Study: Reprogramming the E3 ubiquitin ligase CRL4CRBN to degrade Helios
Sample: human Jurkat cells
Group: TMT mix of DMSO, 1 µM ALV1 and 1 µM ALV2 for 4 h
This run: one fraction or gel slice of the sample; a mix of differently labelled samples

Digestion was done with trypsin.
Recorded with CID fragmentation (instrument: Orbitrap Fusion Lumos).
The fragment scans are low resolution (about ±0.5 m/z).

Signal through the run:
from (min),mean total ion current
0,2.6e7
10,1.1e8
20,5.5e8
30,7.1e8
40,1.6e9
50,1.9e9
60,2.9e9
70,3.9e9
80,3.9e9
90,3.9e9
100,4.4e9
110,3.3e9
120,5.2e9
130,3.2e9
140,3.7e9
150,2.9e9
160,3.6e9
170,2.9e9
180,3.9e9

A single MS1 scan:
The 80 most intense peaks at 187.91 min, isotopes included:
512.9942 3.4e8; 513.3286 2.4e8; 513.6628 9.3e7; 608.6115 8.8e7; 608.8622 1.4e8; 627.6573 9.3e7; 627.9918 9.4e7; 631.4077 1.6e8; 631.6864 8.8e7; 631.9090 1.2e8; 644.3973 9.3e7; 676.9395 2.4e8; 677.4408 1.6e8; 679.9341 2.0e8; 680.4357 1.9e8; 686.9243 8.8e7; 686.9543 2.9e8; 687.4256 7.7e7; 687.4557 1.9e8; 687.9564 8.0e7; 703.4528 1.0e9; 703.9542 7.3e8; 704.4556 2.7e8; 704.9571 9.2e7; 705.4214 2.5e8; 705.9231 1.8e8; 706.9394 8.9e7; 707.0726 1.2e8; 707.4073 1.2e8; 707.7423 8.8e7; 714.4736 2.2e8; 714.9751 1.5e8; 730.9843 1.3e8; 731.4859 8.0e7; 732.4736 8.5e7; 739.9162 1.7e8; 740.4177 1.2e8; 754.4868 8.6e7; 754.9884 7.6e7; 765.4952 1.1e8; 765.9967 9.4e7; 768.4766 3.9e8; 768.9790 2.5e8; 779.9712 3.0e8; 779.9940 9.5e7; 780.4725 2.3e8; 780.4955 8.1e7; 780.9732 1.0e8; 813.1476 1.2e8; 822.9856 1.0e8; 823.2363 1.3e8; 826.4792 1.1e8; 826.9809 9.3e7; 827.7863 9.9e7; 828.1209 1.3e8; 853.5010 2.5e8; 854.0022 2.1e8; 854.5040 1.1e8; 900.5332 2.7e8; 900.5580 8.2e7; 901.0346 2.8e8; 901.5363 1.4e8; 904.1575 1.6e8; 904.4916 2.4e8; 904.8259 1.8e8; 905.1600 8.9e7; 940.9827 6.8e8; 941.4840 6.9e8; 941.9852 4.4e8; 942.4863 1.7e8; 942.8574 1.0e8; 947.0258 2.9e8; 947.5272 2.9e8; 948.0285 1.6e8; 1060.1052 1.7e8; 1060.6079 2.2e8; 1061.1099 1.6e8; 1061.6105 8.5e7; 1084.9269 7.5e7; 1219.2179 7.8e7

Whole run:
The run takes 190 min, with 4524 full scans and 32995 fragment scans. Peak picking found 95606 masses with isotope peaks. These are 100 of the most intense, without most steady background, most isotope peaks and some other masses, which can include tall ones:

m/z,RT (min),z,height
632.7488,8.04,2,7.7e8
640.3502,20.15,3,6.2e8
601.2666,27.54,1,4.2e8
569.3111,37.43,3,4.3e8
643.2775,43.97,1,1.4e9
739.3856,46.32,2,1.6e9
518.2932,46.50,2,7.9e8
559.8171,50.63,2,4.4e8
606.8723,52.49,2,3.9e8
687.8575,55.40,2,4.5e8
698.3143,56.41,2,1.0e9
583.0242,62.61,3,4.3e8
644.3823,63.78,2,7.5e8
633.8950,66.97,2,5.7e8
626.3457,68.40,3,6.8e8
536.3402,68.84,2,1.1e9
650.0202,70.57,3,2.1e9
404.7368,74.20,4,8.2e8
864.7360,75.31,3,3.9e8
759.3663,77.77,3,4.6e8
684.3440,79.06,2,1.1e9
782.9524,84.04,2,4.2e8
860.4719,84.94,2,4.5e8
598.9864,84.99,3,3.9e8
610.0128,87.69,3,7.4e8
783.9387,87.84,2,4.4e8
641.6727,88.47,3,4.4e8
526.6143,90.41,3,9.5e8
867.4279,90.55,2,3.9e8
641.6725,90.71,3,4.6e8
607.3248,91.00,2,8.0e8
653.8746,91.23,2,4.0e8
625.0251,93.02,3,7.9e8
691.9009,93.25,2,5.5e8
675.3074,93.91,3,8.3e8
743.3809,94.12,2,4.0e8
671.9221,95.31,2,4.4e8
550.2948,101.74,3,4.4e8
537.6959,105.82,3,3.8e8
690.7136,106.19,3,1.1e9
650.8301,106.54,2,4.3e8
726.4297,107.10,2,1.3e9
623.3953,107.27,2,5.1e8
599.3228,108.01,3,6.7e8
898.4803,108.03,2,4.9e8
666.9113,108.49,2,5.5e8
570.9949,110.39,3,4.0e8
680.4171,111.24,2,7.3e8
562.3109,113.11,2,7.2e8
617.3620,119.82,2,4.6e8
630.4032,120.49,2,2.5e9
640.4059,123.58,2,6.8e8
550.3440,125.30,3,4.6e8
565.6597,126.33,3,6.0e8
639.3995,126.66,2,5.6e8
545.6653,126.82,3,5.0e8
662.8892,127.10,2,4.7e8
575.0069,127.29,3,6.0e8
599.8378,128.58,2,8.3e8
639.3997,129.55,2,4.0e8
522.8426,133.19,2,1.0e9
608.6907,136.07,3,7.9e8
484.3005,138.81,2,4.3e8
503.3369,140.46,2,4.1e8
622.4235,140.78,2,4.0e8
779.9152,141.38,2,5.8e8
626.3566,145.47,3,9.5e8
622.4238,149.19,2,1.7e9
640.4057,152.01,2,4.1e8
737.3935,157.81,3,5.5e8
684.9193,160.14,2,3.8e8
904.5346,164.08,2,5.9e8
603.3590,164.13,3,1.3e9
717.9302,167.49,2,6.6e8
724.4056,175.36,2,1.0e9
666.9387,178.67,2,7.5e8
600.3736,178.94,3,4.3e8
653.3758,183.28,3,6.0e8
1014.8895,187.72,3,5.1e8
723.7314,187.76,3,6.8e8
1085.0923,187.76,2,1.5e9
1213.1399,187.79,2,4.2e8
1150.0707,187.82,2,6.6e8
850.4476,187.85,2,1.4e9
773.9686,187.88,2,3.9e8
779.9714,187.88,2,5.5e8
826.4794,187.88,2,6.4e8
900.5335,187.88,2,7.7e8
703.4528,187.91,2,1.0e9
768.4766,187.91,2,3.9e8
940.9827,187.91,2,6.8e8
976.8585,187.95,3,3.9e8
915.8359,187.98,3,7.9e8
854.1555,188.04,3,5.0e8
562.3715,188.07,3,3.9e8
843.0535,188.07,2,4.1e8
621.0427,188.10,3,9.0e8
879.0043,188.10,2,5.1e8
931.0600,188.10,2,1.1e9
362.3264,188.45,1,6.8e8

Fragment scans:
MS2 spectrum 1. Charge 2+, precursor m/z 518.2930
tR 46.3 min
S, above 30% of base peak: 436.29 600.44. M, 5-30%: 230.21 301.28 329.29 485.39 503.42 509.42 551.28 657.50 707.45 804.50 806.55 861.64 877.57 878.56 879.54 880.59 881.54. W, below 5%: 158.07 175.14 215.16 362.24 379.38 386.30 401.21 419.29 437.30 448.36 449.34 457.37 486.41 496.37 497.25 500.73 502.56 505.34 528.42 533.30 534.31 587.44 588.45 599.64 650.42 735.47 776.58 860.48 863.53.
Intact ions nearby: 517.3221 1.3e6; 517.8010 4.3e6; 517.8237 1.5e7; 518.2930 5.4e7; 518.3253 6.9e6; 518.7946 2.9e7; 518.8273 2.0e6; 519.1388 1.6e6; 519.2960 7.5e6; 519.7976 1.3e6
Matched peaks: 175.14: y(1), 215.16: y(2)-17, 301.28: a(1), 329.29: b(1), 379.38: y(3), 386.30: b(2), 419.29: y(4)-17, 436.29: y(4), 437.30: y(4) M+1, 457.37: a(3), 485.39: b(3), 486.41: b(3) M+1, 509.42: p-18^2, 533.30: y(5)-18, 551.28: y(5), 600.44: b(4), 657.50: b(5), 707.45: y(7), 804.50: b(6), 861.64: b(7)
Assignment: (tmt)-VGVN(deam)GFGR
Posterior probability: 99%

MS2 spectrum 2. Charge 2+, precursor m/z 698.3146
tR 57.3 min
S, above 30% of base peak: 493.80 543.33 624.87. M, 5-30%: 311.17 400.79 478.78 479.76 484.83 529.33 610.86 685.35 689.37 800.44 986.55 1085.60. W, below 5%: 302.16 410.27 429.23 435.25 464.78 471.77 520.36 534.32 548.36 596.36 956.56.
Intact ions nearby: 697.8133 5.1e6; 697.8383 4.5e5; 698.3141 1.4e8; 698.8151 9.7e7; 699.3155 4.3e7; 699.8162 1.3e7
Matched peaks: 311.17: y(2), 400.79: b(5)^2, 410.27: y(3), 484.83: b(6)-18^2, 493.80: b(6)^2, 520.36: a(3), 534.32: b(7)-18^2, 543.33: b(7)^2, 548.36: b(3), 596.36: y(4), 624.87: b(8)^2, 685.35: b(4), 689.37: p-18^2, 800.44: b(5), 986.55: b(6), 1085.60: b(7)
Assignment: (tmt)-SC(cam)AHDWVYE
Posterior probability: 99%

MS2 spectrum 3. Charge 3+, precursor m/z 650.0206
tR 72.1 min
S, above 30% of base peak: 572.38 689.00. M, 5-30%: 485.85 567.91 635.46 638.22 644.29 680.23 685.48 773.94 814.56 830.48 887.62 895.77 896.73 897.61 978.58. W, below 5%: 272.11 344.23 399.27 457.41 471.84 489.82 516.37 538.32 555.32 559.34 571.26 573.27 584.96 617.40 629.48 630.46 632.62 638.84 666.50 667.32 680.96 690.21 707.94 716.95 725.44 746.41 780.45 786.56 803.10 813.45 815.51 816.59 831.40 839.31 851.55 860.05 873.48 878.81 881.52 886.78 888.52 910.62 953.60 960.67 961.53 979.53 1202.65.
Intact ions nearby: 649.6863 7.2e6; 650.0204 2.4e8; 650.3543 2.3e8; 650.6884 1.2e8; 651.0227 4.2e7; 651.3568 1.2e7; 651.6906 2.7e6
Matched peaks: 344.23: b(1), 457.41: b(2), 485.85: b(6)^2, 489.82: y(8)^2, 516.37: y(4), 567.91: y(9)^2, 572.38: b(3), 573.27: b(3) M+1, 617.40: y(5), 632.62: y(10)^2, 644.29: p-18^3, 666.50: b(9)^2, 685.48: b(4), 689.00: y(11)^2, 716.95: b(10)^2, 746.41: y(12)^2, 773.94: b(11)^2, 780.45: y(6), 803.10: y(13)^2, 814.56: b(5), 815.51: b(5) M+1, 830.48: b(12)^2, 881.52: y(7), 887.62: b(13)^2, 953.60: b(6)-17, 961.53: y(8)-17, 978.58: y(8), 979.53: y(8) M+1
Assignment: (tmt)-NLDIERPTYTNLNR
Posterior probability: 99%

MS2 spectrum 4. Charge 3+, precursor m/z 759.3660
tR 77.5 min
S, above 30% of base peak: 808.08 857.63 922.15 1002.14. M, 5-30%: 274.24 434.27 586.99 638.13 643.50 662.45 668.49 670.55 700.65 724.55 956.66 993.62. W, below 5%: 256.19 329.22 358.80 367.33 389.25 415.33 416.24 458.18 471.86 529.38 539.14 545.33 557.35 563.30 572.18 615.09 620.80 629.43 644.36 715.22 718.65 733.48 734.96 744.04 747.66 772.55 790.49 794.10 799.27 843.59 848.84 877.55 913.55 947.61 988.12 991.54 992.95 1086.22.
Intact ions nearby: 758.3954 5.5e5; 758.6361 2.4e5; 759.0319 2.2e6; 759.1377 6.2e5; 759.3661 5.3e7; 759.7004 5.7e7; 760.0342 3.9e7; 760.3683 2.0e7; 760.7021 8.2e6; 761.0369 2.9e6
Matched peaks: 274.24: y(3), 434.27: y(4), 529.38: b(7)^2, 563.30: y(5), 586.99: b(8)^2, 643.50: b(9)^2, 662.45: y(6), 668.49: b(16)^3, 700.65: b(10)^2, 724.55: b(18)^3 or y(14)^2, 734.96: b(11)-18^2, 744.04: b(11)^2, 808.08: b(13)^2, 857.63: b(14)^2, 877.55: y(9), 922.15: b(15)^2, 991.54: y(10), 1002.14: b(16)^2
Assignment: (tmt)-HPHDIIDDINSGAVEC(cam)PAS
Posterior probability: 99%

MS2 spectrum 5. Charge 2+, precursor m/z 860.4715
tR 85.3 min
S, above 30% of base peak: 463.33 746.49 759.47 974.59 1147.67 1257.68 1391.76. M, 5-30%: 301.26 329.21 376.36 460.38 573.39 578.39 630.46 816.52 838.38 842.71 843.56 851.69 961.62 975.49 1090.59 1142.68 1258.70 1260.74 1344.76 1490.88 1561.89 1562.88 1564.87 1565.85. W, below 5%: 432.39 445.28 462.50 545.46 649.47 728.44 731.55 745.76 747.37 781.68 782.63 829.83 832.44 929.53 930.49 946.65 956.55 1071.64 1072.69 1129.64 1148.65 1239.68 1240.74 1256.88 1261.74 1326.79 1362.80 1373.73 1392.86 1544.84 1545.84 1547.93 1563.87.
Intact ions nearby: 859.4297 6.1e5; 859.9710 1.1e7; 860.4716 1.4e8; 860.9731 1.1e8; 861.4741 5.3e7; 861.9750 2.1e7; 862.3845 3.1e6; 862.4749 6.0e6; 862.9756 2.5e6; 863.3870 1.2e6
Matched peaks: 301.26: a(1), 329.21: b(1), 376.36: y(1), 432.39: a(2), 460.38: b(2), 463.33: y(2), 545.46: a(3), 573.39: b(3), 578.39: y(3), 630.46: b(4), 649.47: y(4), 728.44: y(5)-18, 731.55: a(5), 746.49: y(5), 747.37: y(5) M+1, 759.47: b(5), 832.44: a(6), 851.69: p-18^2, 946.65: a(7), 956.55: b(7)-18, 961.62: y(7), 974.59: b(7), 975.49: b(7) M+1, 1071.64: b(8), 1090.59: y(8), 1129.64: y(9)-18, 1142.68: b(9), 1147.67: y(9), 1148.65: y(9) M+1, 1239.68: b(10)-18, 1240.74: b(10)-17, 1257.68: b(10), 1258.70: b(10) M+1, 1260.74: y(10), 1261.74: y(10) M+1, 1344.76: b(11), 1373.73: y(11)-18, 1391.76: y(11), 1392.86: y(11) M+1
Assignment: (tmt)-VMLGETNPADSK(tmt)
Posterior probability: 99%

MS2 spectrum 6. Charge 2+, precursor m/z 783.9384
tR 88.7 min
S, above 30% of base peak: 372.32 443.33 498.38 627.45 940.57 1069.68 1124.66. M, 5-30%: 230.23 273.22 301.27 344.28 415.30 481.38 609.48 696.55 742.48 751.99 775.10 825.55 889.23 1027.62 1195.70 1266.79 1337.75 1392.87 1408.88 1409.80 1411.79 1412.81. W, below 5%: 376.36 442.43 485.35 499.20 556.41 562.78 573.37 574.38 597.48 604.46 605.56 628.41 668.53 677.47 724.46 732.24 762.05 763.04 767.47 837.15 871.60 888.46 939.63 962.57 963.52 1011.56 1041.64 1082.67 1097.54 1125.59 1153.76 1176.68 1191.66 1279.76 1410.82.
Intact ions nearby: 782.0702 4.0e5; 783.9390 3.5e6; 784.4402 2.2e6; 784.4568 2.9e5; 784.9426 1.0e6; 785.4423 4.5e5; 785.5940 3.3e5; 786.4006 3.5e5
Matched peaks: 273.22: a(1), 301.27: b(1), 344.28: a(2), 372.32: b(2), 415.30: a(3), 443.33: b(3), 481.38: y(4)-17, 498.38: y(4), 499.20: y(4) M+1, 597.48: b(5), 609.48: y(5)-18, 627.45: y(5), 628.41: y(5) M+1, 668.53: a(6), 696.55: b(6), 724.46: y(6)-18, 742.48: y(6), 775.10: p-18^2, 825.55: b(7), 871.60: y(7), 940.57: b(8), 1027.62: y(9), 1041.64: a(9), 1069.68: b(9), 1124.66: y(10), 1125.59: y(10) M+1, 1195.70: y(11), 1266.79: y(12), 1279.76: b(11), 1392.87: b(12)
Assignment: (tmt)-AAAPGVEDEPLLR
Posterior probability: 99%

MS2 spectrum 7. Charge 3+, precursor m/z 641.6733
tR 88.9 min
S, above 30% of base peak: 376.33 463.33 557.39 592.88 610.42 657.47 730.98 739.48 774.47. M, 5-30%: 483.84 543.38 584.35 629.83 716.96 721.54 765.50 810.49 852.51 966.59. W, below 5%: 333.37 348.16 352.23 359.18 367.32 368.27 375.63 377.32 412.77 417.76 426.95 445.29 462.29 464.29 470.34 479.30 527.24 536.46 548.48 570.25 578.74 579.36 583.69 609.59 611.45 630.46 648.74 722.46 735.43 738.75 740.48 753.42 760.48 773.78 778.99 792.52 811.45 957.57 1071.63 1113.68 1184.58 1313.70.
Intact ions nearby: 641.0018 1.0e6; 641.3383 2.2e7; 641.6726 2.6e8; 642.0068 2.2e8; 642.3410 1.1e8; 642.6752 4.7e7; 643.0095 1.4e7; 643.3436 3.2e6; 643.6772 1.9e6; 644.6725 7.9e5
Matched peaks: 367.32: b(1), 376.33: y(1), 417.76: b(6)-18^2, 426.95: b(6)^2, 463.33: y(2), 479.30: y(6)^2, 483.84: b(7)^2, 536.46: y(7)^2, 548.48: b(8)-18^2, 557.39: b(8)^2, 579.36: b(3), 592.88: b(9)^2, 610.42: y(3), 611.45: y(3) M+1, 629.83: y(9)^2, 657.47: b(10)^2, 739.48: y(4), 740.48: y(4) M+1, 753.42: b(5), 765.50: b(12)-18^2, 774.47: b(12)^2, 810.49: y(5), 811.45: y(5) M+1, 852.51: b(6), 957.57: y(6), 966.59: b(7), 1071.63: y(7), 1113.68: b(8), 1184.58: b(9), 1313.70: b(10)
Assignment: (tmt)-HPDSSVNFAEFSK(tmt)
Posterior probability: 99%

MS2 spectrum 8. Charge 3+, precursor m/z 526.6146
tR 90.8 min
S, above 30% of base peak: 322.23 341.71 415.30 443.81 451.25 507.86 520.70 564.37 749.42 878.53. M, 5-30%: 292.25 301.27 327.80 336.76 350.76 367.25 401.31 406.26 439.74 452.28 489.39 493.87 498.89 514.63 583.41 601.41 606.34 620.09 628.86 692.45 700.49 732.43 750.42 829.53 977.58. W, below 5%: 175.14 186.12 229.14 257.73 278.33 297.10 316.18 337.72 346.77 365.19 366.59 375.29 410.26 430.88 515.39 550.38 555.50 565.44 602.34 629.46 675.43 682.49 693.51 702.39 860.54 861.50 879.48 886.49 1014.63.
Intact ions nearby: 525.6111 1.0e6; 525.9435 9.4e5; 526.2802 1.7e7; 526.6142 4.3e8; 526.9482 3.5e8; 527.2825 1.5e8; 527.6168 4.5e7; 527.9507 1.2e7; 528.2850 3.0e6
Matched peaks: 175.14: y(1), 257.73: b(2)^2, 292.25: b(3)-18^2, 301.27: b(3)^2, 322.23: y(2), 346.77: y(5)^2, 350.76: b(4)^2, 367.25: b(1), 375.29: y(6)^2, 415.30: b(5)^2, 439.74: y(7)^2, 443.81: b(6)^2, 451.25: y(3), 452.28: y(3) M+1, 489.39: y(8)^2, 507.86: b(7)^2, 520.70: p-18^3, 564.37: y(4), 565.44: y(4) M+1, 583.41: b(3)-18, 601.41: b(3), 602.34: b(3) M+1, 606.34: y(10)^2, 628.86: b(9)^2, 675.43: y(5)-17, 682.49: b(4)-18, 692.45: y(5), 700.49: b(4), 702.39: b(10)^2, 732.43: y(6)-17, 749.42: y(6), 750.42: y(6) M+1, 829.53: b(5), 860.54: y(7)-18, 861.50: y(7)-17, 878.53: y(7), 879.48: y(7) M+1, 886.49: b(6), 977.58: y(8), 1014.63: b(7)
Assignment: (tmt)-HFSVEGQLEFR
Posterior probability: 99%

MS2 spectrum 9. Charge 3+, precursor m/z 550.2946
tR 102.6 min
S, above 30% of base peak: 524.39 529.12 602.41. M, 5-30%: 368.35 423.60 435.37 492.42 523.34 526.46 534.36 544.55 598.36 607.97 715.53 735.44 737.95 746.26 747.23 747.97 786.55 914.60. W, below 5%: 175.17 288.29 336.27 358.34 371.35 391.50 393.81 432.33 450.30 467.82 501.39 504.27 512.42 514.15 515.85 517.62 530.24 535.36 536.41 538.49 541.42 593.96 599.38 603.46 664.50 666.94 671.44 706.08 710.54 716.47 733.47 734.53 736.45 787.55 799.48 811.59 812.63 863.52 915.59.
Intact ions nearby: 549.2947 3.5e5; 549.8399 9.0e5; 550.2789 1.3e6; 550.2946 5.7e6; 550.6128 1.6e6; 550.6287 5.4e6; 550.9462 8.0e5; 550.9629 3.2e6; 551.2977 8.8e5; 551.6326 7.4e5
Matched peaks: 368.35: y(5)^2, 393.81: b(6)^2, 435.37: y(3), 467.82: y(7)^2, 524.39: y(8)^2, 526.46: b(8)^2, 598.36: y(4), 599.38: y(4) M+1, 602.41: b(4), 603.46: b(4) M+1, 607.97: b(9)^2, 664.50: b(10)^2, 715.53: b(5), 716.47: b(5) M+1, 735.44: y(5), 736.45: y(5) M+1, 737.95: b(11)^2, 786.55: b(6), 787.55: b(6) M+1, 863.52: y(6), 914.60: b(7), 915.59: b(7) M+1
Assignment: (tmt)-GISDLAQHYLM(ox)R
Posterior probability: 99%

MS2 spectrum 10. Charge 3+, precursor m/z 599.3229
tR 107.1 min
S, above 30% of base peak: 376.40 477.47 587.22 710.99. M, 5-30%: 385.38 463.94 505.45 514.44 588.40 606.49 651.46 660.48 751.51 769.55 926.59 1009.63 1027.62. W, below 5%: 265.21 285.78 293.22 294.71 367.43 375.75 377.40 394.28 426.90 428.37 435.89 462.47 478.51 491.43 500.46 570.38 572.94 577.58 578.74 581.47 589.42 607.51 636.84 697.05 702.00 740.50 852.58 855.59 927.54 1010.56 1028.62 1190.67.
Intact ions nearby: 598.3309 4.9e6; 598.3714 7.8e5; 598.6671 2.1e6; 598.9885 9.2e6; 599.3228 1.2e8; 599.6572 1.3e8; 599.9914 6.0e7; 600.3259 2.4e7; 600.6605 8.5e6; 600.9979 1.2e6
Matched peaks: 376.40: y(1), 377.40: y(1) M+1, 385.38: y(4)^2, 426.90: y(5)-18^2, 435.89: y(5)^2, 462.47: y(6)-18^2, 463.94: b(6)^2, 477.47: y(2), 478.51: y(2) M+1, 505.45: b(7)-18^2, 514.44: b(7)^2, 577.58: b(3), 587.22: b(8)-18^2, 606.49: y(3), 607.51: y(3) M+1, 651.46: b(9)-18^2, 660.48: b(9)^2, 702.00: b(10)-18^2, 710.99: b(10)^2, 740.50: b(4), 751.51: y(4)-18, 769.55: y(4), 855.59: b(5), 926.59: b(6), 927.54: b(6) M+1, 1009.63: b(7)-18, 1010.56: b(7)-18 M+1, 1027.62: b(7), 1028.62: b(7) M+1, 1190.67: b(8)
Assignment: (tmt)-YALYDATYETK(tmt)
Posterior probability: 99%

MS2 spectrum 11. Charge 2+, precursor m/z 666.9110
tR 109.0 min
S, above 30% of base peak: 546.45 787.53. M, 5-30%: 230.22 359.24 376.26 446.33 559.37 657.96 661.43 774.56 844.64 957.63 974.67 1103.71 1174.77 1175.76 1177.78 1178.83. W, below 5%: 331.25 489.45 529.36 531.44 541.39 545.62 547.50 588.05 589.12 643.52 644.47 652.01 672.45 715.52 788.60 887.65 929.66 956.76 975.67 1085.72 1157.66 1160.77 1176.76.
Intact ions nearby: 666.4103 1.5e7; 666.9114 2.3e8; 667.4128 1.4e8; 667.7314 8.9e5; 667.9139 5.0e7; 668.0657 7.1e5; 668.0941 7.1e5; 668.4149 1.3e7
Matched peaks: 359.24: b(1), 376.26: y(1), 446.33: b(2), 489.45: y(2), 531.44: a(3), 541.39: b(3)-18, 546.45: y(3), 547.50: y(3) M+1, 559.37: b(3), 657.96: p-18^2, 661.43: y(4), 672.45: b(4), 774.56: y(5), 787.53: b(5), 788.60: b(5) M+1, 844.64: b(6), 887.65: y(6), 929.66: a(7), 957.63: b(7), 974.67: y(7), 975.67: y(7) M+1
Assignment: (tmt)-ESLIDGIK(tmt)
Posterior probability: 50%
Also possible: (tmt)-ESILDGLK(tmt) (confidence 50%)

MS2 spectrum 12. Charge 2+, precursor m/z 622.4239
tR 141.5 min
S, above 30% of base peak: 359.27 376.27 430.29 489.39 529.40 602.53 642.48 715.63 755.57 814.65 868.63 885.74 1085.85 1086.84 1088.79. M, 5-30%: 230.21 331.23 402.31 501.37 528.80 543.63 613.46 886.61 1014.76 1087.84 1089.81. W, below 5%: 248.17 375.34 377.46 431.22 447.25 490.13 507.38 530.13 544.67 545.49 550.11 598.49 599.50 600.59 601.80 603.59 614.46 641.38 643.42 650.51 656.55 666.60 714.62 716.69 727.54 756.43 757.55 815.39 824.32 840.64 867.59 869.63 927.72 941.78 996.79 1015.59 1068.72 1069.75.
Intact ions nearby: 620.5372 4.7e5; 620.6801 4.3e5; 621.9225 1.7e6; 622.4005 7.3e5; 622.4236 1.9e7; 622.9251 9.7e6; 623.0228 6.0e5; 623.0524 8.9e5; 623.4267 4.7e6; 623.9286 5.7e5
Matched peaks: 331.23: a(1), 359.27: b(1), 376.27: y(1), 377.46: y(1) M+1, 402.31: a(2), 430.29: b(2), 431.22: b(2) M+1, 489.39: y(2), 501.37: a(3), 529.40: b(3), 602.53: y(3), 603.59: y(3) M+1, 613.46: p-18^2, 642.48: b(4), 643.42: b(4) M+1, 715.63: y(4), 716.69: y(4) M+1, 727.54: a(5), 755.57: b(5), 756.43: b(5) M+1, 814.65: y(5), 840.64: a(6), 868.63: b(6), 869.63: b(6) M+1, 885.74: y(6), 886.61: y(6) M+1
Assignment: (tmt)-EAVLLLK(tmt)
Posterior probability: 99%

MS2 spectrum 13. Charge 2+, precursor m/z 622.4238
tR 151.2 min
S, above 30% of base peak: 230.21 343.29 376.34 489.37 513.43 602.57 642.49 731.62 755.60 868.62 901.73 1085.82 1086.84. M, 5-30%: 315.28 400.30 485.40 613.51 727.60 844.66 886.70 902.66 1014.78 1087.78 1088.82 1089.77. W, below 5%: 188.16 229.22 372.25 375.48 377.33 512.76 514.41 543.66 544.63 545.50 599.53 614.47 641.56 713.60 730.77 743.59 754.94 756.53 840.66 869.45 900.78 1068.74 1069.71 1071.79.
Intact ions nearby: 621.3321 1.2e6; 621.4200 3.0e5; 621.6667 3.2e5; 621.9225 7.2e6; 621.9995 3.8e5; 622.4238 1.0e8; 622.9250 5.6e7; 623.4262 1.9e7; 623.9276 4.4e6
Matched peaks: 315.28: a(1), 343.29: b(1), 376.34: y(1), 377.33: y(1) M+1, 400.30: b(2), 485.40: a(3), 489.37: y(2), 513.43: b(3), 514.41: b(3) M+1, 602.57: y(3), 613.51: p-18^2, 642.49: b(4), 713.60: y(4)-18, 727.60: a(5), 731.62: y(4), 755.60: b(5), 756.53: b(5) M+1, 840.66: a(6), 844.66: y(5), 868.62: b(6), 869.45: b(6) M+1, 901.73: y(6), 902.66: y(6) M+1
Assignment: (tmt)-IGIEIIK(tmt)
Posterior probability: 99%

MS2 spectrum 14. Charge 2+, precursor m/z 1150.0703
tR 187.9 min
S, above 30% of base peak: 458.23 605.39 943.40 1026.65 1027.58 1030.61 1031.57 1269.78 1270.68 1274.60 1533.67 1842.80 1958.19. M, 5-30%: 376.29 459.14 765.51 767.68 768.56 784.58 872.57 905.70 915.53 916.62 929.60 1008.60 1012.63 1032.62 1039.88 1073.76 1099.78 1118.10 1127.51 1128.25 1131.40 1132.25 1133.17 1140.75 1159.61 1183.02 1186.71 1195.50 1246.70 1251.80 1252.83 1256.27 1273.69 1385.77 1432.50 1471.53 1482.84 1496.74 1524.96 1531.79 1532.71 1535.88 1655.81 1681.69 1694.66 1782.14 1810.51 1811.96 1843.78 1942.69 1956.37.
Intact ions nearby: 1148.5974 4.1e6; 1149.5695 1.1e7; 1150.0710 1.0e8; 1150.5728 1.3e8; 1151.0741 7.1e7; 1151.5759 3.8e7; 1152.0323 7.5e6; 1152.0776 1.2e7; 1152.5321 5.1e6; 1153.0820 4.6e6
Matched peaks: 376.29: y(1), 458.23: b(2), 459.14: b(2) M+1, 605.39: b(3), 768.56: b(4), 915.53: b(5), 929.60: y(5), 1008.60: y(6)-18, 1012.63: b(6)-18, 1026.65: y(6), 1030.61: b(6), 1031.57: b(6) M+1, 1140.75: y(7), 1159.61: b(7), 1251.80: y(8)-18, 1269.78: y(8), 1270.68: y(8) M+1, 1273.69: b(8), 1531.79: y(10), 1532.71: y(10) M+1, 1533.67: b(10), 1694.66: y(11)
Assignment: (tmt)-IDFYFDENPYFENK(tmt)
Posterior probability: 99%

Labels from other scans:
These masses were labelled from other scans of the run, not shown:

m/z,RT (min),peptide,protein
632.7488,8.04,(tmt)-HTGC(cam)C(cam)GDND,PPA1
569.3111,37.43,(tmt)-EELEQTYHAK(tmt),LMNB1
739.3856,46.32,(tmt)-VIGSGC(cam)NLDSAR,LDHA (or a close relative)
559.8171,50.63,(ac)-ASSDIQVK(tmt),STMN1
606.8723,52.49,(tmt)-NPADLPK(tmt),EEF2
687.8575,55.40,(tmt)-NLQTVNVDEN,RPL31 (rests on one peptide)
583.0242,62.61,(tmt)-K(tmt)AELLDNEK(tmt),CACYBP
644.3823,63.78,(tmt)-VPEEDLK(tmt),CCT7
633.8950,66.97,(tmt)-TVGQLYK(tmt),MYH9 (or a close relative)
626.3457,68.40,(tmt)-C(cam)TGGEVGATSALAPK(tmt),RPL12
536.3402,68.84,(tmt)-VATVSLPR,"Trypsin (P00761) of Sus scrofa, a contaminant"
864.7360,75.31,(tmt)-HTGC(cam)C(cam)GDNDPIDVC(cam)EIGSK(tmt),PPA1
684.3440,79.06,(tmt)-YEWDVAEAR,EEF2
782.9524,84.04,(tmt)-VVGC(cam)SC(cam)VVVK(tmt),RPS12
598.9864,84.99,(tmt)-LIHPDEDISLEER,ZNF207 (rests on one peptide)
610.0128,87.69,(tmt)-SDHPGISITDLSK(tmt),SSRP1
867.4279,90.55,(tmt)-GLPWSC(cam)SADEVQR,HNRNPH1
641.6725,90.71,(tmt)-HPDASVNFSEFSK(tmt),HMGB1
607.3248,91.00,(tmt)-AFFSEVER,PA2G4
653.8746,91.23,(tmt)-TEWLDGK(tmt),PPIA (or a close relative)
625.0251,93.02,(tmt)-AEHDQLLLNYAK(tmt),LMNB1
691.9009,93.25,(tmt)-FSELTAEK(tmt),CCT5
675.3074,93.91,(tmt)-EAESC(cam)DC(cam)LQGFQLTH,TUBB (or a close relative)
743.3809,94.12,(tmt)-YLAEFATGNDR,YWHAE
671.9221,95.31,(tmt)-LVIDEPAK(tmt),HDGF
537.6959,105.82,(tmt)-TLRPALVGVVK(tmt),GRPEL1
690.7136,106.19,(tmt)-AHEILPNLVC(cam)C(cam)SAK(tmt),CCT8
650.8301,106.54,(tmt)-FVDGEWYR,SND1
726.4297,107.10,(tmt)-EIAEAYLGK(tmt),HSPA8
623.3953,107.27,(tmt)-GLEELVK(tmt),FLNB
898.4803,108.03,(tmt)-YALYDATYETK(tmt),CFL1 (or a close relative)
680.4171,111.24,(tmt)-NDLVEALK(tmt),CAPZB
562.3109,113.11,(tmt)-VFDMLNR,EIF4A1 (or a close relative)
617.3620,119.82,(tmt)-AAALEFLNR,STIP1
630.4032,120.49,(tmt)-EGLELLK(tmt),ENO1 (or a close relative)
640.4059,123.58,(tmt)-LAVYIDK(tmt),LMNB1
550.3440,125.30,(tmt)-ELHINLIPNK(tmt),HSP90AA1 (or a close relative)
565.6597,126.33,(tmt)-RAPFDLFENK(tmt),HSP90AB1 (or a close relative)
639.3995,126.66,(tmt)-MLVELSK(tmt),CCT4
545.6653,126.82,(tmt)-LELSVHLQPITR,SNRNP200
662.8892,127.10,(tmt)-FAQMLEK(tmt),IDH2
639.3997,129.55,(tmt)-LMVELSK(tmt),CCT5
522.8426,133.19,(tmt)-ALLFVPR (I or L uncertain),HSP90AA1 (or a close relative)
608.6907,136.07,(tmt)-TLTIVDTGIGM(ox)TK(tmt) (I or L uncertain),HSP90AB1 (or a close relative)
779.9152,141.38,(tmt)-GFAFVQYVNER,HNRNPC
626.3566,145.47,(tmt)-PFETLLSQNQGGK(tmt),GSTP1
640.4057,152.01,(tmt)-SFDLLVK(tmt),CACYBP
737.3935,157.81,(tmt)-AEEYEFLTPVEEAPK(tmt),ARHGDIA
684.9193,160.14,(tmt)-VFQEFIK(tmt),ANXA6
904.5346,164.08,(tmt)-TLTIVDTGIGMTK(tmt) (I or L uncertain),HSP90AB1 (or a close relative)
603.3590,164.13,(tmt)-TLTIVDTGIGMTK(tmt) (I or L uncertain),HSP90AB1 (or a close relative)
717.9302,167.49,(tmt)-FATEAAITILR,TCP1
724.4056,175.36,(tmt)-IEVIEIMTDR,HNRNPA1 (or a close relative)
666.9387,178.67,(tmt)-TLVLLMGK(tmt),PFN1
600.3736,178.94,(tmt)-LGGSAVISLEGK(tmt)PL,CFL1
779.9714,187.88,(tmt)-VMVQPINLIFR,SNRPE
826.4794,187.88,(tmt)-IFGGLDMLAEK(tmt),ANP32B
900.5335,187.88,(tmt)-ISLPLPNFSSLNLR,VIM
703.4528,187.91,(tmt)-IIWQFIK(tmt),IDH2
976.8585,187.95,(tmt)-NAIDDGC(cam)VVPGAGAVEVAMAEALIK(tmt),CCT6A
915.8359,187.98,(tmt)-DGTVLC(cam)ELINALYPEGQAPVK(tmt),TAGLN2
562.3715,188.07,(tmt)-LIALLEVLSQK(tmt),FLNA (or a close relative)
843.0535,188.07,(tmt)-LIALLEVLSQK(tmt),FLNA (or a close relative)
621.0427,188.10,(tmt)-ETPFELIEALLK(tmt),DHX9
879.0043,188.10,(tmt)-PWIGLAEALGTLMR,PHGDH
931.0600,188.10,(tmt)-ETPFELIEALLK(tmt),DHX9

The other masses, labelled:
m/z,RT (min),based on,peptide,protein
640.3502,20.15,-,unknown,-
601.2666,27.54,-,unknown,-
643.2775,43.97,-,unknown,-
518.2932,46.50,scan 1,(tmt)-VGVN(deam)GFGR,GAPDH
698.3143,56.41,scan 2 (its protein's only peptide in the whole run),(tmt)-SC(cam)AHDWVYE,NME2 (or a close relative) (rests on one peptide)
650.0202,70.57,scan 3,(tmt)-NLDIERPTYTNLNR,TUBA1A (or a close relative)
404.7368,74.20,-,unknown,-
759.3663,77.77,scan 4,(tmt)-HPHDIIDDINSGAVEC(cam)PAS,RPL12
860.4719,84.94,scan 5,(tmt)-VMLGETNPADSK(tmt),NME1 (or a close relative)
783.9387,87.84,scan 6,(tmt)-AAAPGVEDEPLLR,RRM2
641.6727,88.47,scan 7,(tmt)-HPDSSVNFAEFSK(tmt),HMGB2
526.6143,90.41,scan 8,(tmt)-HFSVEGQLEFR,HSP90AB1 (or a close relative)
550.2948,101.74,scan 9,(tmt)-GISDLAQHYLM(ox)R,CCT3
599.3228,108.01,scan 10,(tmt)-YALYDATYETK(tmt),CFL1 (or a close relative)
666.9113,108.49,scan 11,(tmt)-ESLIDGIK(tmt) (I or L uncertain),AHCY (or a close relative)
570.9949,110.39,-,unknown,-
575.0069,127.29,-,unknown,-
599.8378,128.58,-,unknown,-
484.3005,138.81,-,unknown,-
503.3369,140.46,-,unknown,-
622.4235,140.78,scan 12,(tmt)-EAVLLLK(tmt),RPL4
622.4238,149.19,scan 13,(tmt)-IGIEIIK(tmt),HSPD1
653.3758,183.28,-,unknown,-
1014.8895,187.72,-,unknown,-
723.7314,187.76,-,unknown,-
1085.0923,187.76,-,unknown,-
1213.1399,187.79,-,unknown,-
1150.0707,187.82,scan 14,(tmt)-IDFYFDENPYFENK(tmt),SET (or a close relative)
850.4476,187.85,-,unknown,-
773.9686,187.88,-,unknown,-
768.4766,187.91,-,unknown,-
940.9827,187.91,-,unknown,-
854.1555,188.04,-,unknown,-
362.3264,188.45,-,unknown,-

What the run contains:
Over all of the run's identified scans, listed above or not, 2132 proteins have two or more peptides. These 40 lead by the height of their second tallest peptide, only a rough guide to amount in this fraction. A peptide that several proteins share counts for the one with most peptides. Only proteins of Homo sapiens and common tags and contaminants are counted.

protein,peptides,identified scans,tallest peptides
"Heat shock protein HSP 90-beta (HSP90AB1, P08238)",32,108,1.3e9 9.5e8 6.0e8
"Glyceraldehyde-3-phosphate dehydrogenase (GAPDH, P04406)",19,65,8.8e8 7.9e8 2.3e8
"Transgelin-2 (TAGLN2, P37802)",3,4,1.0e9 7.9e8 3.2e6
"T-complex protein 1 subunit eta (CCT7, Q99832)",7,21,1.1e9 7.5e8 1.7e8
"Lamin-B1 (LMNB1, P20700)",9,17,7.9e8 6.8e8 4.3e8
"Myosin-9 (MYH9, P35579)",28,63,6.1e8 5.7e8 2.4e8
"Tubulin alpha-1A chain (TUBA1A, Q71U36) (or a close relative)",17,27,2.1e9 4.8e8 7.5e6
"Isocitrate dehydrogenase [NADP], mitochondrial (IDH2, P48735)",6,14,1.0e9 4.7e8 3.7e8
"Heat shock protein HSP 90-alpha (HSP90AA1, P07900)",17,73,1.0e9 4.6e8 1.4e8
"Large ribosomal subunit protein uL11 (RPL12, P30050)",4,12,6.8e8 4.6e8 1.8e6
"Cofilin-1 (CFL1, P23528)",9,21,6.7e8 4.3e8 9.0e7
"Calcyclin-binding protein (CACYBP, Q9HB71)",6,10,4.3e8 4.1e8 8.1e6
"T-complex protein 1 subunit epsilon (CCT5, P48643)",8,25,5.5e8 4.0e8 3.2e8
"Elongation factor 2 (EEF2, P13639)",13,49,1.1e9 3.9e8 2.5e8
"Inorganic pyrophosphatase (PPA1, Q15181)",7,20,7.7e8 3.9e8 8.8e7
"Annexin A6 (ANXA6, P08133)",12,17,3.8e8 3.4e8 1.8e8
"Heterogeneous nuclear ribonucleoproteins C1/C2 (HNRNPC, P07910)",7,16,5.8e8 3.4e8 5.0e6
"FACT complex subunit SSRP1 (SSRP1, Q08945)",7,16,7.4e8 3.3e8 4.5e7
"L-lactate dehydrogenase A chain (LDHA, P00338)",14,29,1.6e9 3.1e8 3.0e8
"Heterogeneous nuclear ribonucleoprotein H (HNRNPH1, P31943)",9,21,3.9e8 3.1e8 6.3e6
"ATP-dependent RNA helicase A (DHX9, Q08211)",14,21,1.1e9 2.8e8 2.4e7
"Elongation factor 1-alpha 1 (EEF1A1, P68104) (or a close relative)",15,30,1.3e9 2.5e8 2.4e8
"60 kDa heat shock protein, mitochondrial (HSPD1, P10809)",11,30,1.7e9 2.5e8 6.3e7
"L-lactate dehydrogenase B chain (LDHB, P07195)",11,28,2.6e8 2.5e8 7.2e6
"GTP-binding nuclear protein Ran (RAN, P62826)",7,9,3.4e8 2.5e8 4.1e6
"Proteasome activator complex subunit 1 (PSME1, Q06323)",6,9,3.6e8 2.5e8 2.1e7
"Hepatoma-derived growth factor (HDGF, P51858)",4,7,4.4e8 2.5e8 4.9e6
"Heterogeneous nuclear ribonucleoprotein L (HNRNPL, P14866)",14,70,2.8e8 2.4e8 1.2e8
"Phosphoglycerate kinase 1 (PGK1, P00558)",12,43,2.7e8 2.3e8 2.2e8
"Spectrin alpha chain, non-erythrocytic 1 (SPTAN1, Q13813)",31,62,3.3e8 2.0e8 1.8e8
"Filamin-B (FLNB, O75369)",19,32,5.1e8 2.0e8 1.2e8
"D-3-phosphoglycerate dehydrogenase (PHGDH, O43175)",8,11,5.1e8 2.0e8 1.0e8
"Interleukin enhancer-binding factor 2 (ILF2, Q12905)",5,6,2.4e8 2.0e8 4.5e6
"Actin, cytoplasmic 2 (ACTG1, P63261)",20,54,2.5e8 1.9e8 1.4e8
"Inosine-5'-monophosphate dehydrogenase 2 (IMPDH2, P12268)",5,8,2.4e8 1.9e8 5.1e6
"PC4 and SFRS1-interacting protein (PSIP1, O75475)",3,6,2.2e8 1.9e8 1.7e6
"DNA-dependent protein kinase catalytic subunit (PRKDC, P78527)",24,42,1.8e8 1.8e8 1.6e8
"Polyadenylate-binding protein 4 (PABPC4, Q13310)",7,11,2.9e8 1.8e8 1.3e8
"Peptidyl-prolyl cis-trans isomerase A (PPIA, P62937)",6,24,4.0e8 1.7e8 1.0e8
"U5 small nuclear ribonucleoprotein 200 kDa helicase (SNRNP200, O75643)",13,22,5.0e8 1.7e8 1.0e8